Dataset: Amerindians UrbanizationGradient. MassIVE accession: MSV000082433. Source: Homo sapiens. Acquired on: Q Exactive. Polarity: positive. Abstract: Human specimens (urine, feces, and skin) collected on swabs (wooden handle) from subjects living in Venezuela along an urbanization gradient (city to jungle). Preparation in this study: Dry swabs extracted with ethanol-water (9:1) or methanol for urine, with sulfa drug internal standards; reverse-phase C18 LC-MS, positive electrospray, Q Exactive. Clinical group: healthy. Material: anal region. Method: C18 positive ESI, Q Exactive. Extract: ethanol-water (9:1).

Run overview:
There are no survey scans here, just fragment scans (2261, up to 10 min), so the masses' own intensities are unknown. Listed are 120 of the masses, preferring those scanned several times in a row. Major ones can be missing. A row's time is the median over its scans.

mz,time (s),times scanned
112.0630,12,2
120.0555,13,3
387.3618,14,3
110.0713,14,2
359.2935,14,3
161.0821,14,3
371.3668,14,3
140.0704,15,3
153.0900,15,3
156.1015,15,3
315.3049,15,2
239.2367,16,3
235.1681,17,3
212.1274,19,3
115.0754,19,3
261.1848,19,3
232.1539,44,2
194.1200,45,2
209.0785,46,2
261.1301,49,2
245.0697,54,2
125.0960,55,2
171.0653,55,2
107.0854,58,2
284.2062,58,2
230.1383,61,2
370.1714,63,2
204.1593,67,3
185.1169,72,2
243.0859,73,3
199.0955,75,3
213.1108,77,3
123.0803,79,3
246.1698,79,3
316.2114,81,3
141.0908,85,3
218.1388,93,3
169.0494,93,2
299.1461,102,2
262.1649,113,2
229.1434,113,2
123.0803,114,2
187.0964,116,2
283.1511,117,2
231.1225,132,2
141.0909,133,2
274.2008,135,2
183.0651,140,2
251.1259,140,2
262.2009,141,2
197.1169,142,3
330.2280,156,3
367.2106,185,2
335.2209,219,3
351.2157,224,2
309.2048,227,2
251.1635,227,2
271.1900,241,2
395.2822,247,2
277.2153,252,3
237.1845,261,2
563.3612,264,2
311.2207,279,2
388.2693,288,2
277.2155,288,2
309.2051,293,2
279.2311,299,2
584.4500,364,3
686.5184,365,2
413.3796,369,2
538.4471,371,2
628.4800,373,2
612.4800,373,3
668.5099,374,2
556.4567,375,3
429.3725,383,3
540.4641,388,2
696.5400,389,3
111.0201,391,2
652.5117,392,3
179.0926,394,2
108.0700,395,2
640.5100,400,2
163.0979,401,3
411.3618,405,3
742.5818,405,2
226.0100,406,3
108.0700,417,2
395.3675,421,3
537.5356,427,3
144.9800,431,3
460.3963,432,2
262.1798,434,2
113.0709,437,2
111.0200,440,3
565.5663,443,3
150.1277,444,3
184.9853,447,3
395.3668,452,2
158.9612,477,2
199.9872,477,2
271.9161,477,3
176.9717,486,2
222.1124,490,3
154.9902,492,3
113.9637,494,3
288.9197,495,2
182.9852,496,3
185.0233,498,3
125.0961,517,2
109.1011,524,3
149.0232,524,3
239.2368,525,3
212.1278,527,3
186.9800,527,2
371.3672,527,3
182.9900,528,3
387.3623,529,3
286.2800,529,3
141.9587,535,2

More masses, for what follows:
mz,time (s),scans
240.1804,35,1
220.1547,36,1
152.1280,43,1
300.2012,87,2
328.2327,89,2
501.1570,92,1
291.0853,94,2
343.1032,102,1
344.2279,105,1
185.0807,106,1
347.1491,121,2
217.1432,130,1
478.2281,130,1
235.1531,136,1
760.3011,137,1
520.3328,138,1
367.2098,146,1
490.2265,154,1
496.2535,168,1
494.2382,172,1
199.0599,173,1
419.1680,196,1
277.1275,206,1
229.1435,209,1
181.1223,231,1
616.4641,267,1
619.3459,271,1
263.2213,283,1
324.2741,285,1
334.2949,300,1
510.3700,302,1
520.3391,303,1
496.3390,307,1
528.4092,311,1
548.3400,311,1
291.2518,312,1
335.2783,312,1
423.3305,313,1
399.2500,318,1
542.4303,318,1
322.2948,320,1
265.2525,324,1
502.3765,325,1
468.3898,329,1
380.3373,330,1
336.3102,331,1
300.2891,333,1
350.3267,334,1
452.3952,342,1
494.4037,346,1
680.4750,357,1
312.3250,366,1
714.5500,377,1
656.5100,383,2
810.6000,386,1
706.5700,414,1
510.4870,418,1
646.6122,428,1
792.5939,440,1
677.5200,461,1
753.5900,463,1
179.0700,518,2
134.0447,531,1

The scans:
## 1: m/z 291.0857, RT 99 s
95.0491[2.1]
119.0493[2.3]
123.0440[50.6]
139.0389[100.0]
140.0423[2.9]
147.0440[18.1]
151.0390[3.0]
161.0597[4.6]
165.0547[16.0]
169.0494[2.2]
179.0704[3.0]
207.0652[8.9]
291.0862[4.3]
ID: epicatechin, C15H14O6, [M+H]+, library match (level 2). SMILES Oc1cc(O)c2c(c1)OC(c1ccc(O)c(O)c1)C(O)C2 The isomer 3`,4,4`,5,7-Pentahydroxyflavan (Oc1cc(O)c2c(c1)OC(c1ccc(O)c(O)c1)CC2O) fits about as well.
Peak assignments: 291.0862: C15H15O6+ (precursor); 207.0652: C11H11O4+ loss of C4H4O2; 179.0704: C10H11O3+ loss of C5H4O3; 169.0494: C8H9O4+ loss of C7H6O2; 165.0547: C9H9O3+ loss of C6H6O3; 161.0597: C10H9O2+ loss of C5H6O4; 151.0390: C8H7O3+ loss of C7H8O3; 147.0440: C9H7O2+ loss of C6H8O4; 139.0389: C7H7O3+ loss of C8H8O3; 123.0440: C7H7O2+ loss of C8H8O4; 119.0493: C8H7O+ loss of C7H8O5; 95.0491: C6H7O+ loss of C9H8O5

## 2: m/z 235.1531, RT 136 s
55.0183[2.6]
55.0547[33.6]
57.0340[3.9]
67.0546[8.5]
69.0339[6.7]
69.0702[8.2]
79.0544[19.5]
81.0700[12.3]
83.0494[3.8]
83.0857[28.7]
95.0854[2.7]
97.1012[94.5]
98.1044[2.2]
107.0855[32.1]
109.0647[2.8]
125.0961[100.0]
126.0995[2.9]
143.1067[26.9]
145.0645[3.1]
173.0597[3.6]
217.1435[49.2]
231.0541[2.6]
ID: Tentatively the lipid MG 8:0;O (C11H22O5, [M+H]+). Estimated probability 0.77.
Peak assignments: 217.1435: C11H21O4+ loss of H2O; 143.1067: C8H15O2+ loss of C3H8O3; 107.0855: C8H11+; 97.1012: C7H13+ loss of C4H10O5; 83.0857: C6H11+ loss of C5H12O5; 81.0700: C6H9+; 79.0544: C6H7+; 69.0702: C5H9+ loss of C6H14O5; 69.0339: C4H5O+; 67.0546: C5H7+; 55.0547: C4H7+ loss of C7H16O5

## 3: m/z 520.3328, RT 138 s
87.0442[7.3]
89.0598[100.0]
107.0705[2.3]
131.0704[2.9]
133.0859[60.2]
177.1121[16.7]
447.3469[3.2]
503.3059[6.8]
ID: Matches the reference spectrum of undecaethylene glycol. Formula C22H46O12, ion [M+NH4]+, structure OCCOCCOCCOCCOCCOCCOCCOCCOCCOCCOCCO.
Peak assignments: 503.3059: C22H47O12+ loss of NH3; 177.1121: C8H17O4+ from *CCOCCOCCOCCO; 131.0704: C6H11O3+; 89.0598: C4H9O2+ from *CCOCCO; 87.0442: C4H7O2+

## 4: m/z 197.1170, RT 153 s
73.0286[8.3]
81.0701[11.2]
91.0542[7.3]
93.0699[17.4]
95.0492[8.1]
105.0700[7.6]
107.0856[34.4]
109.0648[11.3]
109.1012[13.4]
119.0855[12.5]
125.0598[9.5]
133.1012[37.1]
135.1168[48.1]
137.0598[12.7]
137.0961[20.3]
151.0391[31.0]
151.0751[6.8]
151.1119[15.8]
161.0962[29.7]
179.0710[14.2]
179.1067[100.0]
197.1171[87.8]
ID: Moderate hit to Loliolide, CC1(C)CC(O)CC2(C)OC(=O)C=C12; C11H16O3 as [M+H]+. The formula is firmer than the structure.
Peak assignments: 197.1171: C11H17O3+ (precursor); 179.1067: C11H15O2+ loss of H2O; 161.0962: C11H13O+ loss of 2 H2O; 151.1119: C10H15O+ loss of CH2O2; 151.0751: C9H11O2+ loss of C2H6O; 137.0961: C9H13O+ loss of C2H4O2; 137.0598: C8H9O2+ loss of C3H8O; 119.0855: C9H11+ loss of C2H6O3; 109.1012: C8H13+ loss of C3H4O3; 109.0648: C7H9O+ loss of C4H8O2; 107.0856: C8H11+ loss of C3H6O3; 105.0700: C8H9+ loss of C3H8O3; 95.0492: C6H7O+ loss of C5H10O2; 93.0699: C7H9+ loss of C4H8O3; 91.0542: C7H7+ loss of C4H10O3; 81.0701: C6H9+ loss of C5H8O3

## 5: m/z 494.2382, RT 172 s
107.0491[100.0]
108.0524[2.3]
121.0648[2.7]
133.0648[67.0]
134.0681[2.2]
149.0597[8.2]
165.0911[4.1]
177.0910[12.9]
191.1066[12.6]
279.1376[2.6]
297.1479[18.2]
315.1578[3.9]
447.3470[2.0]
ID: Level 2: 1,7-bis(4-hydroxyphenyl)-5-[(2R,3R,4S,5S,6R)-3,4,5-trihydroxy-6-(hydroxymethyl)oxan-2-yl]oxyheptan-3-one | C25H32O9 | [M+NH4]+ | c1(O)ccc(CCC(=O)CC(CCc2ccc(O)cc2)OC2OC(CO)C(O)C(O)C2O)cc1 No standard was run, so an isomer is possible.
Peak assignments: 315.1578: C19H23O4+ loss of C6H13NO5; 297.1479: C19H21O3+ loss of C6H15NO6; 191.1066: C12H15O2+; 177.0910: C11H13O2+; 165.0911: C10H13O2+; 149.0597: C9H9O2+; 133.0648: C9H9O+; 121.0648: C8H9O+; 107.0491: C7H7O+

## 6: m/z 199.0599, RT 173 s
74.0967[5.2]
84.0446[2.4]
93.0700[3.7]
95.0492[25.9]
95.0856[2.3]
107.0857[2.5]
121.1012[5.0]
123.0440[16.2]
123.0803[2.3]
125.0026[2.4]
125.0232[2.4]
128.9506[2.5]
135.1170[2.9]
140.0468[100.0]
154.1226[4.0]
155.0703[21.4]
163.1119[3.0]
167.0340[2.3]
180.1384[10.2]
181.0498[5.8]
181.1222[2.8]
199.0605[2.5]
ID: Formula C9H10O5, ion [M+H]+. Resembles Syringic acid (COc1cc(C(=O)O)cc(OC)c1O) but not peak for peak; possibly an isomer.
Peak assignments: 199.0605: C9H11O5+ (precursor); 181.0498: C9H9O4+ loss of H2O; 167.0340: C8H7O4+ loss of CH4O; 155.0703: C8H11O3+ loss of CO2; 140.0468: C7H8O3+•; 125.0232: C6H5O3+ loss of C3H6O2; 123.0440: C7H7O2+ loss of C2H4O3; 95.0492: C6H7O+ loss of C3H4O4

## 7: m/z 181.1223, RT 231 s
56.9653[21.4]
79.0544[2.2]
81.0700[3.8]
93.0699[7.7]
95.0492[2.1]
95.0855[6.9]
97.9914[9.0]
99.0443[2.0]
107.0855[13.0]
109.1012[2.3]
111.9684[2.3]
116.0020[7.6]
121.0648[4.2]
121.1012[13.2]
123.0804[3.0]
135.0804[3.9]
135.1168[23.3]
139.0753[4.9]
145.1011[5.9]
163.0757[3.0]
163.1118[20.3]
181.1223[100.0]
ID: [M+H]+ of C11H16O2; best candidate, uncertain: Dihydroactinidiolide, CC1(C)CCCC2(C)OC(=O)C=C12. Estimated probability 0.53.
Peak assignments: 181.1223: C11H17O2+ (precursor); 163.1118: C11H15O+ loss of H2O; 145.1011: C11H13+ loss of 2 H2O; 139.0753: C8H11O2+ loss of C3H6; 135.0804: C9H11O+ loss of C2H6O; 121.0648: C8H9O+ loss of C3H8O; 109.1012: C8H13+ loss of C3H4O2; 107.0855: C8H11+ loss of C3H6O2; 99.0443: C5H7O2+ loss of C6H10; 95.0855: C7H11+ loss of C4H6O2; 95.0492: C6H7O+ loss of C5H10O; 93.0699: C7H9+ loss of C4H8O2; 81.0700: C6H9+ loss of C5H8O2; 79.0544: C6H7+ loss of C5H10O2
Candidates for C11H16O2 [M+H]+, with the chance of each: Dihydroactinidiolide, CC1(C)CCCC2(C)OC(=O)C=C12 0.53; 6,6,8-trimethyl-2-oxabicyclo[3.3.1]non-7-en-3-one, CC1=CC(C)(C)C2CC(=O)OC1C2 0.03; 5-(but-3-en-1-yl)-3-propylfuran-2(5H)-one, C=CCCC1C=C(CCC)C(=O)O1 0.03; not listed 0.41

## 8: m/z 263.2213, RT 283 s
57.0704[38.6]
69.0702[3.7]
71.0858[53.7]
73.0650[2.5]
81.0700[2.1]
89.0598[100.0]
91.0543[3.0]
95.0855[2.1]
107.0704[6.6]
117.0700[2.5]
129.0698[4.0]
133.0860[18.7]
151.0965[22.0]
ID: [M+H]+ of C14H30O4, probably 2-[2-(2-octoxyethoxy)ethoxy]ethanol, CCCCCCCCOCCOCCOCCO. Estimated probability 0.71.
Peak assignments: 151.0965: C6H15O4+ from *OCCOCCOCCO; 107.0704: C4H11O3+ from *OCCOCCO; 71.0858: C5H11+ from *CCCCC; 57.0704: C4H9+ from *CCCC
Candidates for C14H30O4 [M+H]+, with the chance of each: 2-[2-(2-octoxyethoxy)ethoxy]ethanol, CCCCCCCCOCCOCCOCCO 0.71; 2-[2-[2-(2-ethylhexoxy)ethoxy]ethoxy]ethanol, CCCCC(CC)COCCOCCOCCO 0.04; not listed 0.25

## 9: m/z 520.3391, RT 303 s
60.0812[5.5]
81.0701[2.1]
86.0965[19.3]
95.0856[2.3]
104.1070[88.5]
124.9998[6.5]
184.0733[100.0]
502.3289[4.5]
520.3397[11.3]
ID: Lipid: LPC 18:2 (C26H50NO7P, [M+H]+).
Peak assignments: 520.3397: C26H51NO7P+ (precursor); 502.3289: C26H49NO6P+ loss of H2O; 184.0733: C5H15NO4P+; 124.9998: C2H6O4P+; 104.1070: C5H14NO+; 86.0965: C5H12N+; 60.0812: C3H10N+

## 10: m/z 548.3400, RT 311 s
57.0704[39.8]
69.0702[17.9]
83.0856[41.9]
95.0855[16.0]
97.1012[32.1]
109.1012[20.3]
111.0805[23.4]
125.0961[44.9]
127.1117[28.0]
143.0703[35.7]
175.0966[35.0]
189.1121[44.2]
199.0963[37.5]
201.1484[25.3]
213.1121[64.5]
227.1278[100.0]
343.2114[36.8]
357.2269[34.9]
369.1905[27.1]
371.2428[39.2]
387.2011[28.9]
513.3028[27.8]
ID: Tentatively CCCCCCCC(=O)OCC(COC(=O)CCC(=O)OC(C)CC(=O)O)OC(=O)CCCCCCC or a related isomer (C27H46O10, [M+NH4]+). Estimated probability 0.51.
Peak assignments: 513.3028: C27H45O9+ loss of H2O + NH3; 387.2011: C19H31O8+ loss of C8H19NO2; 371.2428: C20H35O6+ loss of C7H15NO4; 357.2269: C19H33O6+ loss of C8H17NO4; 343.2114: C18H31O6+; 227.1278: C12H19O4+; 213.1121: C11H17O4+; 201.1484: C11H21O3+; 199.0963: C10H15O4+; 189.1121: C9H17O4+; 175.0966: C8H15O4+; 143.0703: C7H11O3+; 127.1117: C8H15O+; 111.0805: C7H11O+; 109.1012: C8H13+; 97.1012: C7H13+; 95.0855: C7H11+; 83.0856: C6H11+; 69.0702: C5H9+; 57.0704: C4H9+

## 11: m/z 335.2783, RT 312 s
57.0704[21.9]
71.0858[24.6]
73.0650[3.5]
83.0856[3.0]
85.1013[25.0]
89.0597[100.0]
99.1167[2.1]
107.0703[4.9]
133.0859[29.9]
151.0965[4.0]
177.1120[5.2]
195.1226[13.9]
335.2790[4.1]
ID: Tentatively 2-[2-[2-(2-decoxyethoxy)ethoxy]ethoxy]ethanol, CCCCCCCCCCOCCOCCOCCOCCO or a related isomer (C18H38O5, [M+H]+). Estimated probability 0.70.
Peak assignments: 335.2790: C18H39O5+ (precursor); 195.1226: C8H19O5+ loss of C10H20; 107.0703: C4H11O3+; 85.1013: C6H13+; 71.0858: C5H11+; 57.0704: C4H9+

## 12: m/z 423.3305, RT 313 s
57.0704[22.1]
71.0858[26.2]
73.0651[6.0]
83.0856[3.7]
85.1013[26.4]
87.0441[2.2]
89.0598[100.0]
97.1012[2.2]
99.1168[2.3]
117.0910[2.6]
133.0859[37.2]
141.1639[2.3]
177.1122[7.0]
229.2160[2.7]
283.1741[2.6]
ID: Tentatively CCCCCCCCCCOCCOCCOCCOCCOCCOCCO or a related isomer (C22H46O7, [M+H]+). Estimated probability 0.60.
Peak assignments: 177.1122: C8H17O4+; 89.0598: C4H9O2+; 85.1013: C6H13+; 73.0651: C4H9O+; 71.0858: C5H11+; 57.0704: C4H9+

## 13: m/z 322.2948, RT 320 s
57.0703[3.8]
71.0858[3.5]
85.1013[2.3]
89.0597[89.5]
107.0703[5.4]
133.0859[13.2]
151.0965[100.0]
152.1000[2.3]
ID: [M+NH4]+ of C17H36O4; probably 2-[2-(2-undecoxyethoxy)ethoxy]ethanol, CCCCCCCCCCCOCCOCCOCCO or a near isomer. Estimated probability 0.71.
Peak assignments: 151.0965: C6H15O4+ loss of C11H25N; 107.0703: C4H11O3+

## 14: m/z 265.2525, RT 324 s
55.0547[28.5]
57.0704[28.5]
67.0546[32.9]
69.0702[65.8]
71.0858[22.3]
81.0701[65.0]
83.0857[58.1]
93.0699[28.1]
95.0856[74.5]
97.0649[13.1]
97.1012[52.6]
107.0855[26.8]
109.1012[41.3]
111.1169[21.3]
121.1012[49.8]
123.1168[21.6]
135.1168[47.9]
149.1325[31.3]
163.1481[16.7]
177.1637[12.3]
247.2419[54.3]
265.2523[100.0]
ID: FA 18:1, C18H34O2, [M+H-H2O]+ (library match). The chain is known only by its carbons and double bonds.
Peak assignments: 265.2523: C18H33O+ (precursor); 247.2419: C18H31+ loss of H2O; 177.1637: C13H21+ loss of C5H12O; 163.1481: C12H19+ loss of C6H14O; 149.1325: C11H17+ loss of C7H16O; 123.1168: C9H15+ loss of C9H18O; 111.1169: C8H15+ loss of C10H18O; 109.1012: C8H13+ loss of C10H20O; 107.0855: C8H11+ loss of C10H22O; 97.1012: C7H13+ loss of C11H20O; 97.0649: C6H9O+ loss of C12H24; 95.0856: C7H11+ loss of C11H22O; 93.0699: C7H9+ loss of C11H24O; 83.0857: C6H11+ loss of C12H22O; 81.0701: C6H9+ loss of C12H24O; 71.0858: C5H11+ loss of C13H22O; 69.0702: C5H9+ loss of C13H24O; 67.0546: C5H7+ loss of C13H26O; 57.0704: C4H9+; 55.0547: C4H7+

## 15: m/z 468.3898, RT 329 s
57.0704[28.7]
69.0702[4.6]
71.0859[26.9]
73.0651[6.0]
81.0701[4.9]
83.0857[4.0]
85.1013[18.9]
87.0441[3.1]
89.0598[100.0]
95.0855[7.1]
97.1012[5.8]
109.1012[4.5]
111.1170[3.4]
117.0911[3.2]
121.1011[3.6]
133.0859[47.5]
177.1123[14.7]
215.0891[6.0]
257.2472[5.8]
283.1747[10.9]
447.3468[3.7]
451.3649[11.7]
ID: Tentatively Hexaethylene glycol monododecyl ether, CCCCCCCCCCCCOCCOCCOCCOCCOCCOCCO or a related isomer (C24H50O7, [M+NH4]+). Estimated probability 0.56.
Peak assignments: 451.3649: C24H51O7+ loss of NH3; 283.1747: C12H27O7+ loss of C12H27N; 257.2472: C16H33O2+; 109.1012: C8H13+; 97.1012: C7H13+; 95.0855: C7H11+; 85.1013: C6H13+; 83.0857: C6H11+; 81.0701: C6H9+; 73.0651: C4H9O+; 71.0859: C5H11+; 69.0702: C5H9+; 57.0704: C4H9+

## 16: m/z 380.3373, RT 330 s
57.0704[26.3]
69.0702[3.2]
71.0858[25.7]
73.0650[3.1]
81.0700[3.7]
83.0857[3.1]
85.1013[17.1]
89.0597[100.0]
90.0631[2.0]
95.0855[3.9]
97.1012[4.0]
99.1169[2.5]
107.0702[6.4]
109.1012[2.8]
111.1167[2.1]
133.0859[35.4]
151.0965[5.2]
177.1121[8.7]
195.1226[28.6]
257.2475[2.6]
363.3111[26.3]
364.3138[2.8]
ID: [M+NH4]+ of C20H42O5; probably 3,6,9,12-Tetraoxatetracosan-1-ol, CCCCCCCCCCCCOCCOCCOCCOCCO or a near isomer. Estimated probability 0.79.
Peak assignments: 363.3111: C20H43O5+ loss of NH3; 195.1226: C8H19O5+ loss of C12H27N; 151.0965: C6H15O4+; 107.0702: C4H11O3+; 85.1013: C6H13+; 71.0858: C5H11+; 57.0704: C4H9+

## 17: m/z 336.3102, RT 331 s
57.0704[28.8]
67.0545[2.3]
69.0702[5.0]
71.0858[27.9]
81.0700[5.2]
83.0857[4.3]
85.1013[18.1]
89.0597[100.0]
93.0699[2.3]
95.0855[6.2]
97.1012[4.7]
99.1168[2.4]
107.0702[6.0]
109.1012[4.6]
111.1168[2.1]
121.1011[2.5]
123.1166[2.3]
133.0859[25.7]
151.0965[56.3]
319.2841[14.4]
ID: [M+NH4]+ of C18H38O4; probably Triethylene Glycol Monododecyl Ether, CCCCCCCCCCCCOCCOCCOCCO or a near isomer. Estimated probability 0.79.
Peak assignments: 319.2841: C18H39O4+ loss of NH3; 151.0965: C6H15O4+ loss of C12H27N; 109.1012: C8H13+; 107.0702: C4H11O3+; 97.1012: C7H13+; 95.0855: C7H11+; 85.1013: C6H13+; 83.0857: C6H11+; 81.0700: C6H9+; 71.0858: C5H11+; 69.0702: C5H9+; 57.0704: C4H9+

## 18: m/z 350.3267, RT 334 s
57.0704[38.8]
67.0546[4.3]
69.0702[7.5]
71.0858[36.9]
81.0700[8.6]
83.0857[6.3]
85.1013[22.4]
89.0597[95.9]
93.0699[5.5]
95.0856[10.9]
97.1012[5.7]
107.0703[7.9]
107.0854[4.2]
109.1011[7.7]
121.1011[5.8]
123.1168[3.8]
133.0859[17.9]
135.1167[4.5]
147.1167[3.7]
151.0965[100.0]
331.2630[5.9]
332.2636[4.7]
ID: Tentatively 2-[2-(2-tridecoxyethoxy)ethoxy]ethanol, CCCCCCCCCCCCCOCCOCCOCCO or a related isomer (C19H40O4, [M+NH4]+). Estimated probability 0.56. Likely class: Organooxygen compounds.
Peak assignments: 151.0965: C6H15O4+ loss of C13H29N; 109.1011: C8H13+; 107.0854: C8H11+; 107.0703: C4H11O3+; 97.1012: C7H13+; 95.0856: C7H11+; 93.0699: C7H9+; 85.1013: C6H13+; 83.0857: C6H11+; 81.0700: C6H9+; 71.0858: C5H11+; 69.0702: C5H9+; 67.0546: C5H7+; 57.0704: C4H9+

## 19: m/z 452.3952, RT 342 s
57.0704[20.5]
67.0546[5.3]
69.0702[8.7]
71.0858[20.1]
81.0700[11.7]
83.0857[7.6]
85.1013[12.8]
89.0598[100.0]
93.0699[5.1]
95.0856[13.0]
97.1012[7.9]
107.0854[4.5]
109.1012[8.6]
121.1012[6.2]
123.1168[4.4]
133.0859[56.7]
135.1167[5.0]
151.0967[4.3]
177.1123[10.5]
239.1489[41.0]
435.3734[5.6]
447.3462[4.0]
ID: Tentatively CCCCCCCCCCCCCCOCCOCCOCCOCCOCCO or a related isomer (C24H50O6, [M+NH4]+). Estimated probability 0.53.
Peak assignments: 239.1489: C10H23O6+; 151.0967: C6H15O4+; 123.1168: C9H15+; 109.1012: C8H13+; 107.0854: C8H11+; 97.1012: C7H13+; 95.0856: C7H11+; 93.0699: C7H9+; 85.1013: C6H13+; 83.0857: C6H11+; 81.0700: C6H9+; 71.0858: C5H11+; 69.0702: C5H9+; 67.0546: C5H7+; 57.0704: C4H9+

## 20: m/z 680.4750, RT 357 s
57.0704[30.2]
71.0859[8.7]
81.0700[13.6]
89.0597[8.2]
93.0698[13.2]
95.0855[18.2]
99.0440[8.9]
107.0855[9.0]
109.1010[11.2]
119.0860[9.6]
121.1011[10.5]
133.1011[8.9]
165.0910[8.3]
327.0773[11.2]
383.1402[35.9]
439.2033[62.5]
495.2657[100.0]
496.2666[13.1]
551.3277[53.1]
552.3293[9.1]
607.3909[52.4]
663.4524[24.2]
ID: [M+NH4]+ of C42H63O4P, probably Tris(2,4-di-tert-butylphenyl)phosphate, CC(C)(C)c1ccc(OP(=O)(Oc2ccc(C(C)(C)C)cc2C(C)(C)C)Oc2ccc(C(C)(C)C)cc2C(C)(C)C)c(C(C)(C)C)c1. Estimated probability 0.80.
Peak assignments: 663.4524: C42H64O4P+ loss of NH3; 607.3909: C38H56O4P+ loss of C4H11N; 551.3277: C34H48O4P+ loss of C8H19N; 495.2657: C30H40O4P+ loss of C12H27N; 439.2033: C26H32O4P+; 383.1402: C22H24O4P+; 327.0773: C18H16O4P+; 119.0860: C9H11+; 109.1010: C8H13+; 107.0855: C8H11+; 95.0855: C7H11+; 93.0698: C7H9+; 81.0700: C6H9+; 71.0859: C5H11+; 57.0704: C4H9+ from *C(C)(C)C
Candidates for C42H63O4P [M+NH4]+, with the chance of each: Tris(2,4-di-tert-butylphenyl)phosphate, CC(C)(C)c1ccc(OP(=O)(Oc2ccc(C(C)(C)C)cc2C(C)(C)C)Oc2ccc(C(C)(C)C)cc2C(C)(C)C)c(C(C)(C)C)c1 0.80; not listed 0.20

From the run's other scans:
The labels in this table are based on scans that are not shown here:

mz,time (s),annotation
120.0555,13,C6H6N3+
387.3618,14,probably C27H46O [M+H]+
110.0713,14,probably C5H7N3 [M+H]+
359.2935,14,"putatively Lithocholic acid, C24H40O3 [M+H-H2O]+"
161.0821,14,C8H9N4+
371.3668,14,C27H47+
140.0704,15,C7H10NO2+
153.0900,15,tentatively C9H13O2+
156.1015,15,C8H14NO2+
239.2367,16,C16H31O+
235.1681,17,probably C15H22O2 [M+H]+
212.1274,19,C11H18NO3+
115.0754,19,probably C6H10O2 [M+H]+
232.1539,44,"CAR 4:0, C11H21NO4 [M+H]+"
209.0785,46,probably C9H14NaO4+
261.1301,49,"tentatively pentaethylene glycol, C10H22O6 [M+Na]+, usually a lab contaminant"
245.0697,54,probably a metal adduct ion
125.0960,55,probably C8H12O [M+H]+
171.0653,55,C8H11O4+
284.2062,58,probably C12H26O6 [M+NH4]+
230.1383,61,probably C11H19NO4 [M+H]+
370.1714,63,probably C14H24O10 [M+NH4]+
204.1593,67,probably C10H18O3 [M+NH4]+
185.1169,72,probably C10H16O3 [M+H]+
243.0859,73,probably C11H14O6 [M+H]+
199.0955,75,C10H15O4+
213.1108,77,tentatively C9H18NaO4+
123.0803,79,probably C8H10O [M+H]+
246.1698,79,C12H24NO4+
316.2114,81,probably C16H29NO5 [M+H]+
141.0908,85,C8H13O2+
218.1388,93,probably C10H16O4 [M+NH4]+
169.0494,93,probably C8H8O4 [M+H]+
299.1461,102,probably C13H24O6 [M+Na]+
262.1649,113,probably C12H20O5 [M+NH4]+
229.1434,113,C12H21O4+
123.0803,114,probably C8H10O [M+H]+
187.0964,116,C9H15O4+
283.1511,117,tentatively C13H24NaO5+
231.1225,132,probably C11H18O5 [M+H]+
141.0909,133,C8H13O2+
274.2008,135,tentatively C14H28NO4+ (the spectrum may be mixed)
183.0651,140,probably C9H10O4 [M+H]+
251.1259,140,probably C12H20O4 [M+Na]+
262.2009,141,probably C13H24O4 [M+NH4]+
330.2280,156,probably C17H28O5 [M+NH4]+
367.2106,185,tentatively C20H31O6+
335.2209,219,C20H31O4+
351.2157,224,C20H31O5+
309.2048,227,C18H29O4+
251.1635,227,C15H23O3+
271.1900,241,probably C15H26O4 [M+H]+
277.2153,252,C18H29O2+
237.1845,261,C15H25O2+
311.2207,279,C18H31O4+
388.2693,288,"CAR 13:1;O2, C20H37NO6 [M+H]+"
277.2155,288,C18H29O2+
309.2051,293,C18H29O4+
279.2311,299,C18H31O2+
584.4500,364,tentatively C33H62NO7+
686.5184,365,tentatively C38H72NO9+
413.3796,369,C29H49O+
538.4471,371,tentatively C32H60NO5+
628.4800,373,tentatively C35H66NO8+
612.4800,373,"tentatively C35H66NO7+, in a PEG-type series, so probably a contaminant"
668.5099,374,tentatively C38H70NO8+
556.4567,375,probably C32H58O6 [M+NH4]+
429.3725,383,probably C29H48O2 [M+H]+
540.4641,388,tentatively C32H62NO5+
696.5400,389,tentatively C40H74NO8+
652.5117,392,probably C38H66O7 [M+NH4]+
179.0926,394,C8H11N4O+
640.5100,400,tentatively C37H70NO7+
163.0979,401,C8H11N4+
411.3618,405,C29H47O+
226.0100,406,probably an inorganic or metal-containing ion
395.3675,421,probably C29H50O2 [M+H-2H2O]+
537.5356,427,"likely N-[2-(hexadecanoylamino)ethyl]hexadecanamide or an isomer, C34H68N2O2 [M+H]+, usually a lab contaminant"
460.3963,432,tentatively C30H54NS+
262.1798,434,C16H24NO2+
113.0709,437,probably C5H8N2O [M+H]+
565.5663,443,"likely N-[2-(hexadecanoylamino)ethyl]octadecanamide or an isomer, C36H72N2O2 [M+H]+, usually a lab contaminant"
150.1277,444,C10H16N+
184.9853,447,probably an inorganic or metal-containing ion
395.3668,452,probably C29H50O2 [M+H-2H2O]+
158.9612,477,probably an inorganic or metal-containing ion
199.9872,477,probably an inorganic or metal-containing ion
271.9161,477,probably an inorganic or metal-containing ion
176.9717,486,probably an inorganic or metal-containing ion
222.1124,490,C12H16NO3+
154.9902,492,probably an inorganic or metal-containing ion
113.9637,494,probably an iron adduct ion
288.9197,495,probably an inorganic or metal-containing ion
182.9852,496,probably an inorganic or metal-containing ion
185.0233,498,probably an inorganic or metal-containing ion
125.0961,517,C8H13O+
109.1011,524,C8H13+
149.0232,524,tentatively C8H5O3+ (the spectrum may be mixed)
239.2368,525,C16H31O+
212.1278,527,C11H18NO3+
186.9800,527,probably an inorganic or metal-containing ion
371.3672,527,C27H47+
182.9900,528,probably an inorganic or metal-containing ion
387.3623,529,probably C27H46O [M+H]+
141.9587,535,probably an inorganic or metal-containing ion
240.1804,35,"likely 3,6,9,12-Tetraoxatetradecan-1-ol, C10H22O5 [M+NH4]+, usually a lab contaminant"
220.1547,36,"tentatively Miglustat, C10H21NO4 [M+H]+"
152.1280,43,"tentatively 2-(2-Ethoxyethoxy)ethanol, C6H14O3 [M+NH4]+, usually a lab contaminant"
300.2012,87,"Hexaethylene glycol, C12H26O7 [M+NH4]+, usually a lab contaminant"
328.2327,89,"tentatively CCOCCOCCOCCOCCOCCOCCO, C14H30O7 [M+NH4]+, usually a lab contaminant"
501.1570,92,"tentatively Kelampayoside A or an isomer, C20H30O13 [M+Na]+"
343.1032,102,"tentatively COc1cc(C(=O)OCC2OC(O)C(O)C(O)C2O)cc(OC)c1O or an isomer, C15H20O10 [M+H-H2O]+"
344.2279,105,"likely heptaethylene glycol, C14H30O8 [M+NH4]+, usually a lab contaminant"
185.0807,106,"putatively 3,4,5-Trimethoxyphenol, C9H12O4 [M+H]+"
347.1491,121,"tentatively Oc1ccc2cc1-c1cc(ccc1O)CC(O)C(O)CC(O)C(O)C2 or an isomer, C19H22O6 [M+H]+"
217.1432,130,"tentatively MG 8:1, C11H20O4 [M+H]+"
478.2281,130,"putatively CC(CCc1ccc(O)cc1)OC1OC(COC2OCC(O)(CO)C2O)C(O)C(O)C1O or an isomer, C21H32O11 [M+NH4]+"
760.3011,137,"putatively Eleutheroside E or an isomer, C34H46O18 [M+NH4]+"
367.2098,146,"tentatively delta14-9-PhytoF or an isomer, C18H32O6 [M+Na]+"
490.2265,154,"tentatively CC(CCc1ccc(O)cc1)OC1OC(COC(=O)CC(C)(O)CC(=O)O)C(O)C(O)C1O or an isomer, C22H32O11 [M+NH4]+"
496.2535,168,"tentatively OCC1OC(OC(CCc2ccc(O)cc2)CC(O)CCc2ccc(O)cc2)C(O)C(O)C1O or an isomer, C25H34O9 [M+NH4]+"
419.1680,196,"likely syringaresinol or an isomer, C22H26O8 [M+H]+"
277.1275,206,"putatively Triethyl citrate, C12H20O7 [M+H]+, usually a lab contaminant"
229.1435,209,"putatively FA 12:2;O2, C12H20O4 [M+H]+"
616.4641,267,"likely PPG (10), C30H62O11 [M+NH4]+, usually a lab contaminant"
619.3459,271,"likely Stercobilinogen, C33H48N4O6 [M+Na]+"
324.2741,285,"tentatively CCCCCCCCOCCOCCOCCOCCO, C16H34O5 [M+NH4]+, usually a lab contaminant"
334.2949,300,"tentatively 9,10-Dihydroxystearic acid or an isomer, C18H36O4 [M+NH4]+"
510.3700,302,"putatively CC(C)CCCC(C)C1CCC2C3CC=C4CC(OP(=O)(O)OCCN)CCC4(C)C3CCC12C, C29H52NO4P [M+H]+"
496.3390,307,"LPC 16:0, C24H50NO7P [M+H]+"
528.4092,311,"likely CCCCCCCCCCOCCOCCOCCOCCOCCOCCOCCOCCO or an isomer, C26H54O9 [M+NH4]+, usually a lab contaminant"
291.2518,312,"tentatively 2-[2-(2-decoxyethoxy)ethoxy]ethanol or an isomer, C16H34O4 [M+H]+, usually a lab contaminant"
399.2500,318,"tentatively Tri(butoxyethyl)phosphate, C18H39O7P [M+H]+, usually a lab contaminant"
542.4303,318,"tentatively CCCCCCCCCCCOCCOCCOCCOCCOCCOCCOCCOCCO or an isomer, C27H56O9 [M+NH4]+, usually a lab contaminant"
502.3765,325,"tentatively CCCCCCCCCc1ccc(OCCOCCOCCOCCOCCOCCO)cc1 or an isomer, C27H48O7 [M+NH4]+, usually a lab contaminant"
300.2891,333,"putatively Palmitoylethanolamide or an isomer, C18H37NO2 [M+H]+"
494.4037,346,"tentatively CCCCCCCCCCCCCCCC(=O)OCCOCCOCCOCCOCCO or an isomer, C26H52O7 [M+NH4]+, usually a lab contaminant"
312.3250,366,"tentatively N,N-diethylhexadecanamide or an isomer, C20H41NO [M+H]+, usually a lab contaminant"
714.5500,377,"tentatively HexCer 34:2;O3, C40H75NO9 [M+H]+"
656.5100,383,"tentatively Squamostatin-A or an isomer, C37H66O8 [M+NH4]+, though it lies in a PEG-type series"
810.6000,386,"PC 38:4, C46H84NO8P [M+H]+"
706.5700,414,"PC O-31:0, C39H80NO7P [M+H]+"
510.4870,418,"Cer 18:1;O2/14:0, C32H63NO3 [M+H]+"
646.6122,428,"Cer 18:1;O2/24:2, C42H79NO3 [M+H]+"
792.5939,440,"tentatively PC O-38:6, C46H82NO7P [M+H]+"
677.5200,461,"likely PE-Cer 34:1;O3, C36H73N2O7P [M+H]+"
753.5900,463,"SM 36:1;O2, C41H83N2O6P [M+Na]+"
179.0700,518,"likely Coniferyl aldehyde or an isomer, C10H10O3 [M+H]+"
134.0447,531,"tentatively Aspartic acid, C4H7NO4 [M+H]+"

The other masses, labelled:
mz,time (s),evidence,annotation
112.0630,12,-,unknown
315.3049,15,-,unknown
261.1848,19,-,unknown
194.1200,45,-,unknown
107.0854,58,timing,probably [M+H-H2O]+ of the molecule that gives 125.0960 (C8H12O)
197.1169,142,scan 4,"tentatively Loliolide or an isomer, C11H16O3 [M+H]+"
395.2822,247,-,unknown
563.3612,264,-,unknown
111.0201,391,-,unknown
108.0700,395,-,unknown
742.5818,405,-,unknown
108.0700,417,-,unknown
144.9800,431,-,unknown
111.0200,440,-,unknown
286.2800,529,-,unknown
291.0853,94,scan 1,"putatively epicatechin or an isomer, C15H14O6 [M+H]+"
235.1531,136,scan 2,"tentatively MG 8:0;O, C11H22O5 [M+H]+"
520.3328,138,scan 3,"putatively undecaethylene glycol, C22H46O12 [M+NH4]+, usually a lab contaminant"
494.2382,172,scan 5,"putatively 1,7-bis(4-hydroxyphenyl)-5-[(2R,3R,4S,5S,6R)-3,4,5-trihydroxy-6-(hydroxymethyl)oxan-2-yl]oxyheptan-3-one or an isomer, C25H32O9 [M+NH4]+"
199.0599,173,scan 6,"tentatively Syringic acid or an isomer, C9H10O5 [M+H]+"
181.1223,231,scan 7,"tentatively Dihydroactinidiolide, C11H16O2 [M+H]+"
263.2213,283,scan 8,"likely 2-[2-(2-octoxyethoxy)ethoxy]ethanol, C14H30O4 [M+H]+, usually a lab contaminant"
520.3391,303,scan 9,"LPC 18:2, C26H50NO7P [M+H]+"
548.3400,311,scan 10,"tentatively CCCCCCCC(=O)OCC(COC(=O)CCC(=O)OC(C)CC(=O)O)OC(=O)CCCCCCC or an isomer, C27H46O10 [M+NH4]+"
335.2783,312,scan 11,"tentatively 2-[2-[2-(2-decoxyethoxy)ethoxy]ethoxy]ethanol or an isomer, C18H38O5 [M+H]+, usually a lab contaminant"
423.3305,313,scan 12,"tentatively CCCCCCCCCCOCCOCCOCCOCCOCCOCCO or an isomer, C22H46O7 [M+H]+, usually a lab contaminant"
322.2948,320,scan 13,"likely 2-[2-(2-undecoxyethoxy)ethoxy]ethanol or an isomer, C17H36O4 [M+NH4]+, usually a lab contaminant"
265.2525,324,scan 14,"putatively FA 18:1, C18H34O2 [M+H-H2O]+"
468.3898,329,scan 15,"tentatively Hexaethylene glycol monododecyl ether or an isomer, C24H50O7 [M+NH4]+, usually a lab contaminant"
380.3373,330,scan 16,"likely 3,6,9,12-Tetraoxatetracosan-1-ol or an isomer, C20H42O5 [M+NH4]+, usually a lab contaminant"
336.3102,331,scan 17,"likely Triethylene Glycol Monododecyl Ether or an isomer, C18H38O4 [M+NH4]+, usually a lab contaminant"
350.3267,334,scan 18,"tentatively 2-[2-(2-tridecoxyethoxy)ethoxy]ethanol or an isomer, C19H40O4 [M+NH4]+, usually a lab contaminant"
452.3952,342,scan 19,"tentatively CCCCCCCCCCCCCCOCCOCCOCCOCCOCCO or an isomer, C24H50O6 [M+NH4]+, usually a lab contaminant"
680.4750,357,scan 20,"likely Tris(2,4-di-tert-butylphenyl)phosphate, C42H63O4P [M+NH4]+, usually a lab contaminant"

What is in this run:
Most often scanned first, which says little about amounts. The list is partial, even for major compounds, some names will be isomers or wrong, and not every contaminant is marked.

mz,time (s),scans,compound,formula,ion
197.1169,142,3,tentatively Loliolide or an isomer,C11H16O3,[M+H]+
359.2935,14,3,putatively Lithocholic acid,C24H40O3,[M+H-H2O]+
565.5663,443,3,"likely N-[2-(hexadecanoylamino)ethyl]octadecanamide or an isomer, usually a lab contaminant",C36H72N2O2,[M+H]+
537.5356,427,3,"likely N-[2-(hexadecanoylamino)ethyl]hexadecanamide or an isomer, usually a lab contaminant",C34H68N2O2,[M+H]+
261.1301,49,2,"tentatively pentaethylene glycol, usually a lab contaminant",C10H22O6,[M+Na]+
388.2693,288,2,CAR 13:1;O2,C20H37NO6,[M+H]+
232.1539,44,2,CAR 4:0,C11H21NO4,[M+H]+
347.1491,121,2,tentatively Oc1ccc2cc1-c1cc(ccc1O)CC(O)C(O)CC(O)C(O)C2 or an isomer,C19H22O6,[M+H]+
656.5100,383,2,tentatively Squamostatin-A or an isomer,C37H66O8,[M+NH4]+
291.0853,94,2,putatively epicatechin or an isomer,C15H14O6,[M+H]+
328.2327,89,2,"tentatively CCOCCOCCOCCOCCOCCOCCO, usually a lab contaminant",C14H30O7,[M+NH4]+
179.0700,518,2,likely Coniferyl aldehyde or an isomer,C10H10O3,[M+H]+
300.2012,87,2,"Hexaethylene glycol, usually a lab contaminant",C12H26O7,[M+NH4]+
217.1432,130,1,tentatively MG 8:1,C11H20O4,[M+H]+
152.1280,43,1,"tentatively 2-(2-Ethoxyethoxy)ethanol, usually a lab contaminant",C6H14O3,[M+NH4]+
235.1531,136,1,tentatively MG 8:0;O,C11H22O5,[M+H]+
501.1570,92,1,tentatively Kelampayoside A or an isomer,C20H30O13,[M+Na]+
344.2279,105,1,"likely heptaethylene glycol, usually a lab contaminant",C14H30O8,[M+NH4]+
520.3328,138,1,"putatively undecaethylene glycol, usually a lab contaminant",C22H46O12,[M+NH4]+
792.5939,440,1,tentatively PC O-38:6,C46H82NO7P,[M+H]+
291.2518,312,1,"tentatively 2-[2-(2-decoxyethoxy)ethoxy]ethanol or an isomer, usually a lab contaminant",C16H34O4,[M+H]+
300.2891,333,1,putatively Palmitoylethanolamide or an isomer,C18H37NO2,[M+H]+
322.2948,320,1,"likely 2-[2-(2-undecoxyethoxy)ethoxy]ethanol or an isomer, usually a lab contaminant",C17H36O4,[M+NH4]+
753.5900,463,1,SM 36:1;O2,C41H83N2O6P,[M+Na]+
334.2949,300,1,"tentatively 9,10-Dihydroxystearic acid or an isomer",C18H36O4,[M+NH4]+
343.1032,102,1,tentatively COc1cc(C(=O)OCC2OC(O)C(O)C(O)C2O)cc(OC)c1O or an isomer,C15H20O10,[M+H-H2O]+
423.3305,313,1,"tentatively CCCCCCCCCCOCCOCCOCCOCCOCCOCCO or an isomer, usually a lab contaminant",C22H46O7,[M+H]+
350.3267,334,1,"tentatively 2-[2-(2-tridecoxyethoxy)ethoxy]ethanol or an isomer, usually a lab contaminant",C19H40O4,[M+NH4]+
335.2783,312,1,"tentatively 2-[2-[2-(2-decoxyethoxy)ethoxy]ethoxy]ethanol or an isomer, usually a lab contaminant",C18H38O5,[M+H]+
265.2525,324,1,putatively FA 18:1,C18H34O2,[M+H-H2O]+
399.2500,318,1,"tentatively Tri(butoxyethyl)phosphate, usually a lab contaminant",C18H39O7P,[M+H]+
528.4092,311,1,"likely CCCCCCCCCCOCCOCCOCCOCCOCCOCCOCCOCCO or an isomer, usually a lab contaminant",C26H54O9,[M+NH4]+
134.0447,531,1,tentatively Aspartic acid,C4H7NO4,[M+H]+
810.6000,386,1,PC 38:4,C46H84NO8P,[M+H]+
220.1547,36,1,tentatively Miglustat,C10H21NO4,[M+H]+
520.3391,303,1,LPC 18:2,C26H50NO7P,[M+H]+
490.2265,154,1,tentatively CC(CCc1ccc(O)cc1)OC1OC(COC(=O)CC(C)(O)CC(=O)O)C(O)C(O)C1O or an isomer,C22H32O11,[M+NH4]+
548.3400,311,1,tentatively CCCCCCCC(=O)OCC(COC(=O)CCC(=O)OC(C)CC(=O)O)OC(=O)CCCCCCC or an isomer,C27H46O10,[M+NH4]+
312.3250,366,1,"tentatively N,N-diethylhexadecanamide or an isomer, usually a lab contaminant",C20H41NO,[M+H]+
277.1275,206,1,"putatively Triethyl citrate, usually a lab contaminant",C12H20O7,[M+H]+
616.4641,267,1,"likely PPG (10), usually a lab contaminant",C30H62O11,[M+NH4]+
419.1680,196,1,likely syringaresinol or an isomer,C22H26O8,[M+H]+
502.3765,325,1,"tentatively CCCCCCCCCc1ccc(OCCOCCOCCOCCOCCOCCO)cc1 or an isomer, usually a lab contaminant",C27H48O7,[M+NH4]+
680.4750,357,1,"likely Tris(2,4-di-tert-butylphenyl)phosphate, usually a lab contaminant",C42H63O4P,[M+NH4]+
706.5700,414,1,PC O-31:0,C39H80NO7P,[M+H]+
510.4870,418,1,Cer 18:1;O2/14:0,C32H63NO3,[M+H]+
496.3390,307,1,LPC 16:0,C24H50NO7P,[M+H]+
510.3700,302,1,putatively CC(C)CCCC(C)C1CCC2C3CC=C4CC(OP(=O)(O)OCCN)CCC4(C)C3CCC12C,C29H52NO4P,[M+H]+
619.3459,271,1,likely Stercobilinogen,C33H48N4O6,[M+Na]+
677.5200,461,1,likely PE-Cer 34:1;O3,C36H73N2O7P,[M+H]+
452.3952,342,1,"tentatively CCCCCCCCCCCCCCOCCOCCOCCOCCOCCO or an isomer, usually a lab contaminant",C24H50O6,[M+NH4]+
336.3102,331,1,"likely Triethylene Glycol Monododecyl Ether or an isomer, usually a lab contaminant",C18H38O4,[M+NH4]+
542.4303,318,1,"tentatively CCCCCCCCCCCOCCOCCOCCOCCOCCOCCOCCOCCO or an isomer, usually a lab contaminant",C27H56O9,[M+NH4]+
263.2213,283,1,"likely 2-[2-(2-octoxyethoxy)ethoxy]ethanol, usually a lab contaminant",C14H30O4,[M+H]+
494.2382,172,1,"putatively 1,7-bis(4-hydroxyphenyl)-5-[(2R,3R,4S,5S,6R)-3,4,5-trihydroxy-6-(hydroxymethyl)oxan-2-yl]oxyheptan-3-one or an isomer",C25H32O9,[M+NH4]+
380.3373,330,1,"likely 3,6,9,12-Tetraoxatetracosan-1-ol or an isomer, usually a lab contaminant",C20H42O5,[M+NH4]+
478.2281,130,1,putatively CC(CCc1ccc(O)cc1)OC1OC(COC2OCC(O)(CO)C2O)C(O)C(O)C1O or an isomer,C21H32O11,[M+NH4]+
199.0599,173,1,tentatively Syringic acid or an isomer,C9H10O5,[M+H]+
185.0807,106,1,"putatively 3,4,5-Trimethoxyphenol",C9H12O4,[M+H]+
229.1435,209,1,putatively FA 12:2;O2,C12H20O4,[M+H]+
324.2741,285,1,"tentatively CCCCCCCCOCCOCCOCCOCCO, usually a lab contaminant",C16H34O5,[M+NH4]+
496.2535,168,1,tentatively OCC1OC(OC(CCc2ccc(O)cc2)CC(O)CCc2ccc(O)cc2)C(O)C(O)C1O or an isomer,C25H34O9,[M+NH4]+
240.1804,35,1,"likely 3,6,9,12-Tetraoxatetradecan-1-ol, usually a lab contaminant",C10H22O5,[M+NH4]+
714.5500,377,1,tentatively HexCer 34:2;O3,C40H75NO9,[M+H]+
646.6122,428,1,Cer 18:1;O2/24:2,C42H79NO3,[M+H]+
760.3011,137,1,putatively Eleutheroside E or an isomer,C34H46O18,[M+NH4]+
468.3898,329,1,"tentatively Hexaethylene glycol monododecyl ether or an isomer, usually a lab contaminant",C24H50O7,[M+NH4]+
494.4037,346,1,"tentatively CCCCCCCCCCCCCCCC(=O)OCCOCCOCCOCCOCCO or an isomer, usually a lab contaminant",C26H52O7,[M+NH4]+
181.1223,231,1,tentatively Dihydroactinidiolide,C11H16O2,[M+H]+
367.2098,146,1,tentatively delta14-9-PhytoF or an isomer,C18H32O6,[M+Na]+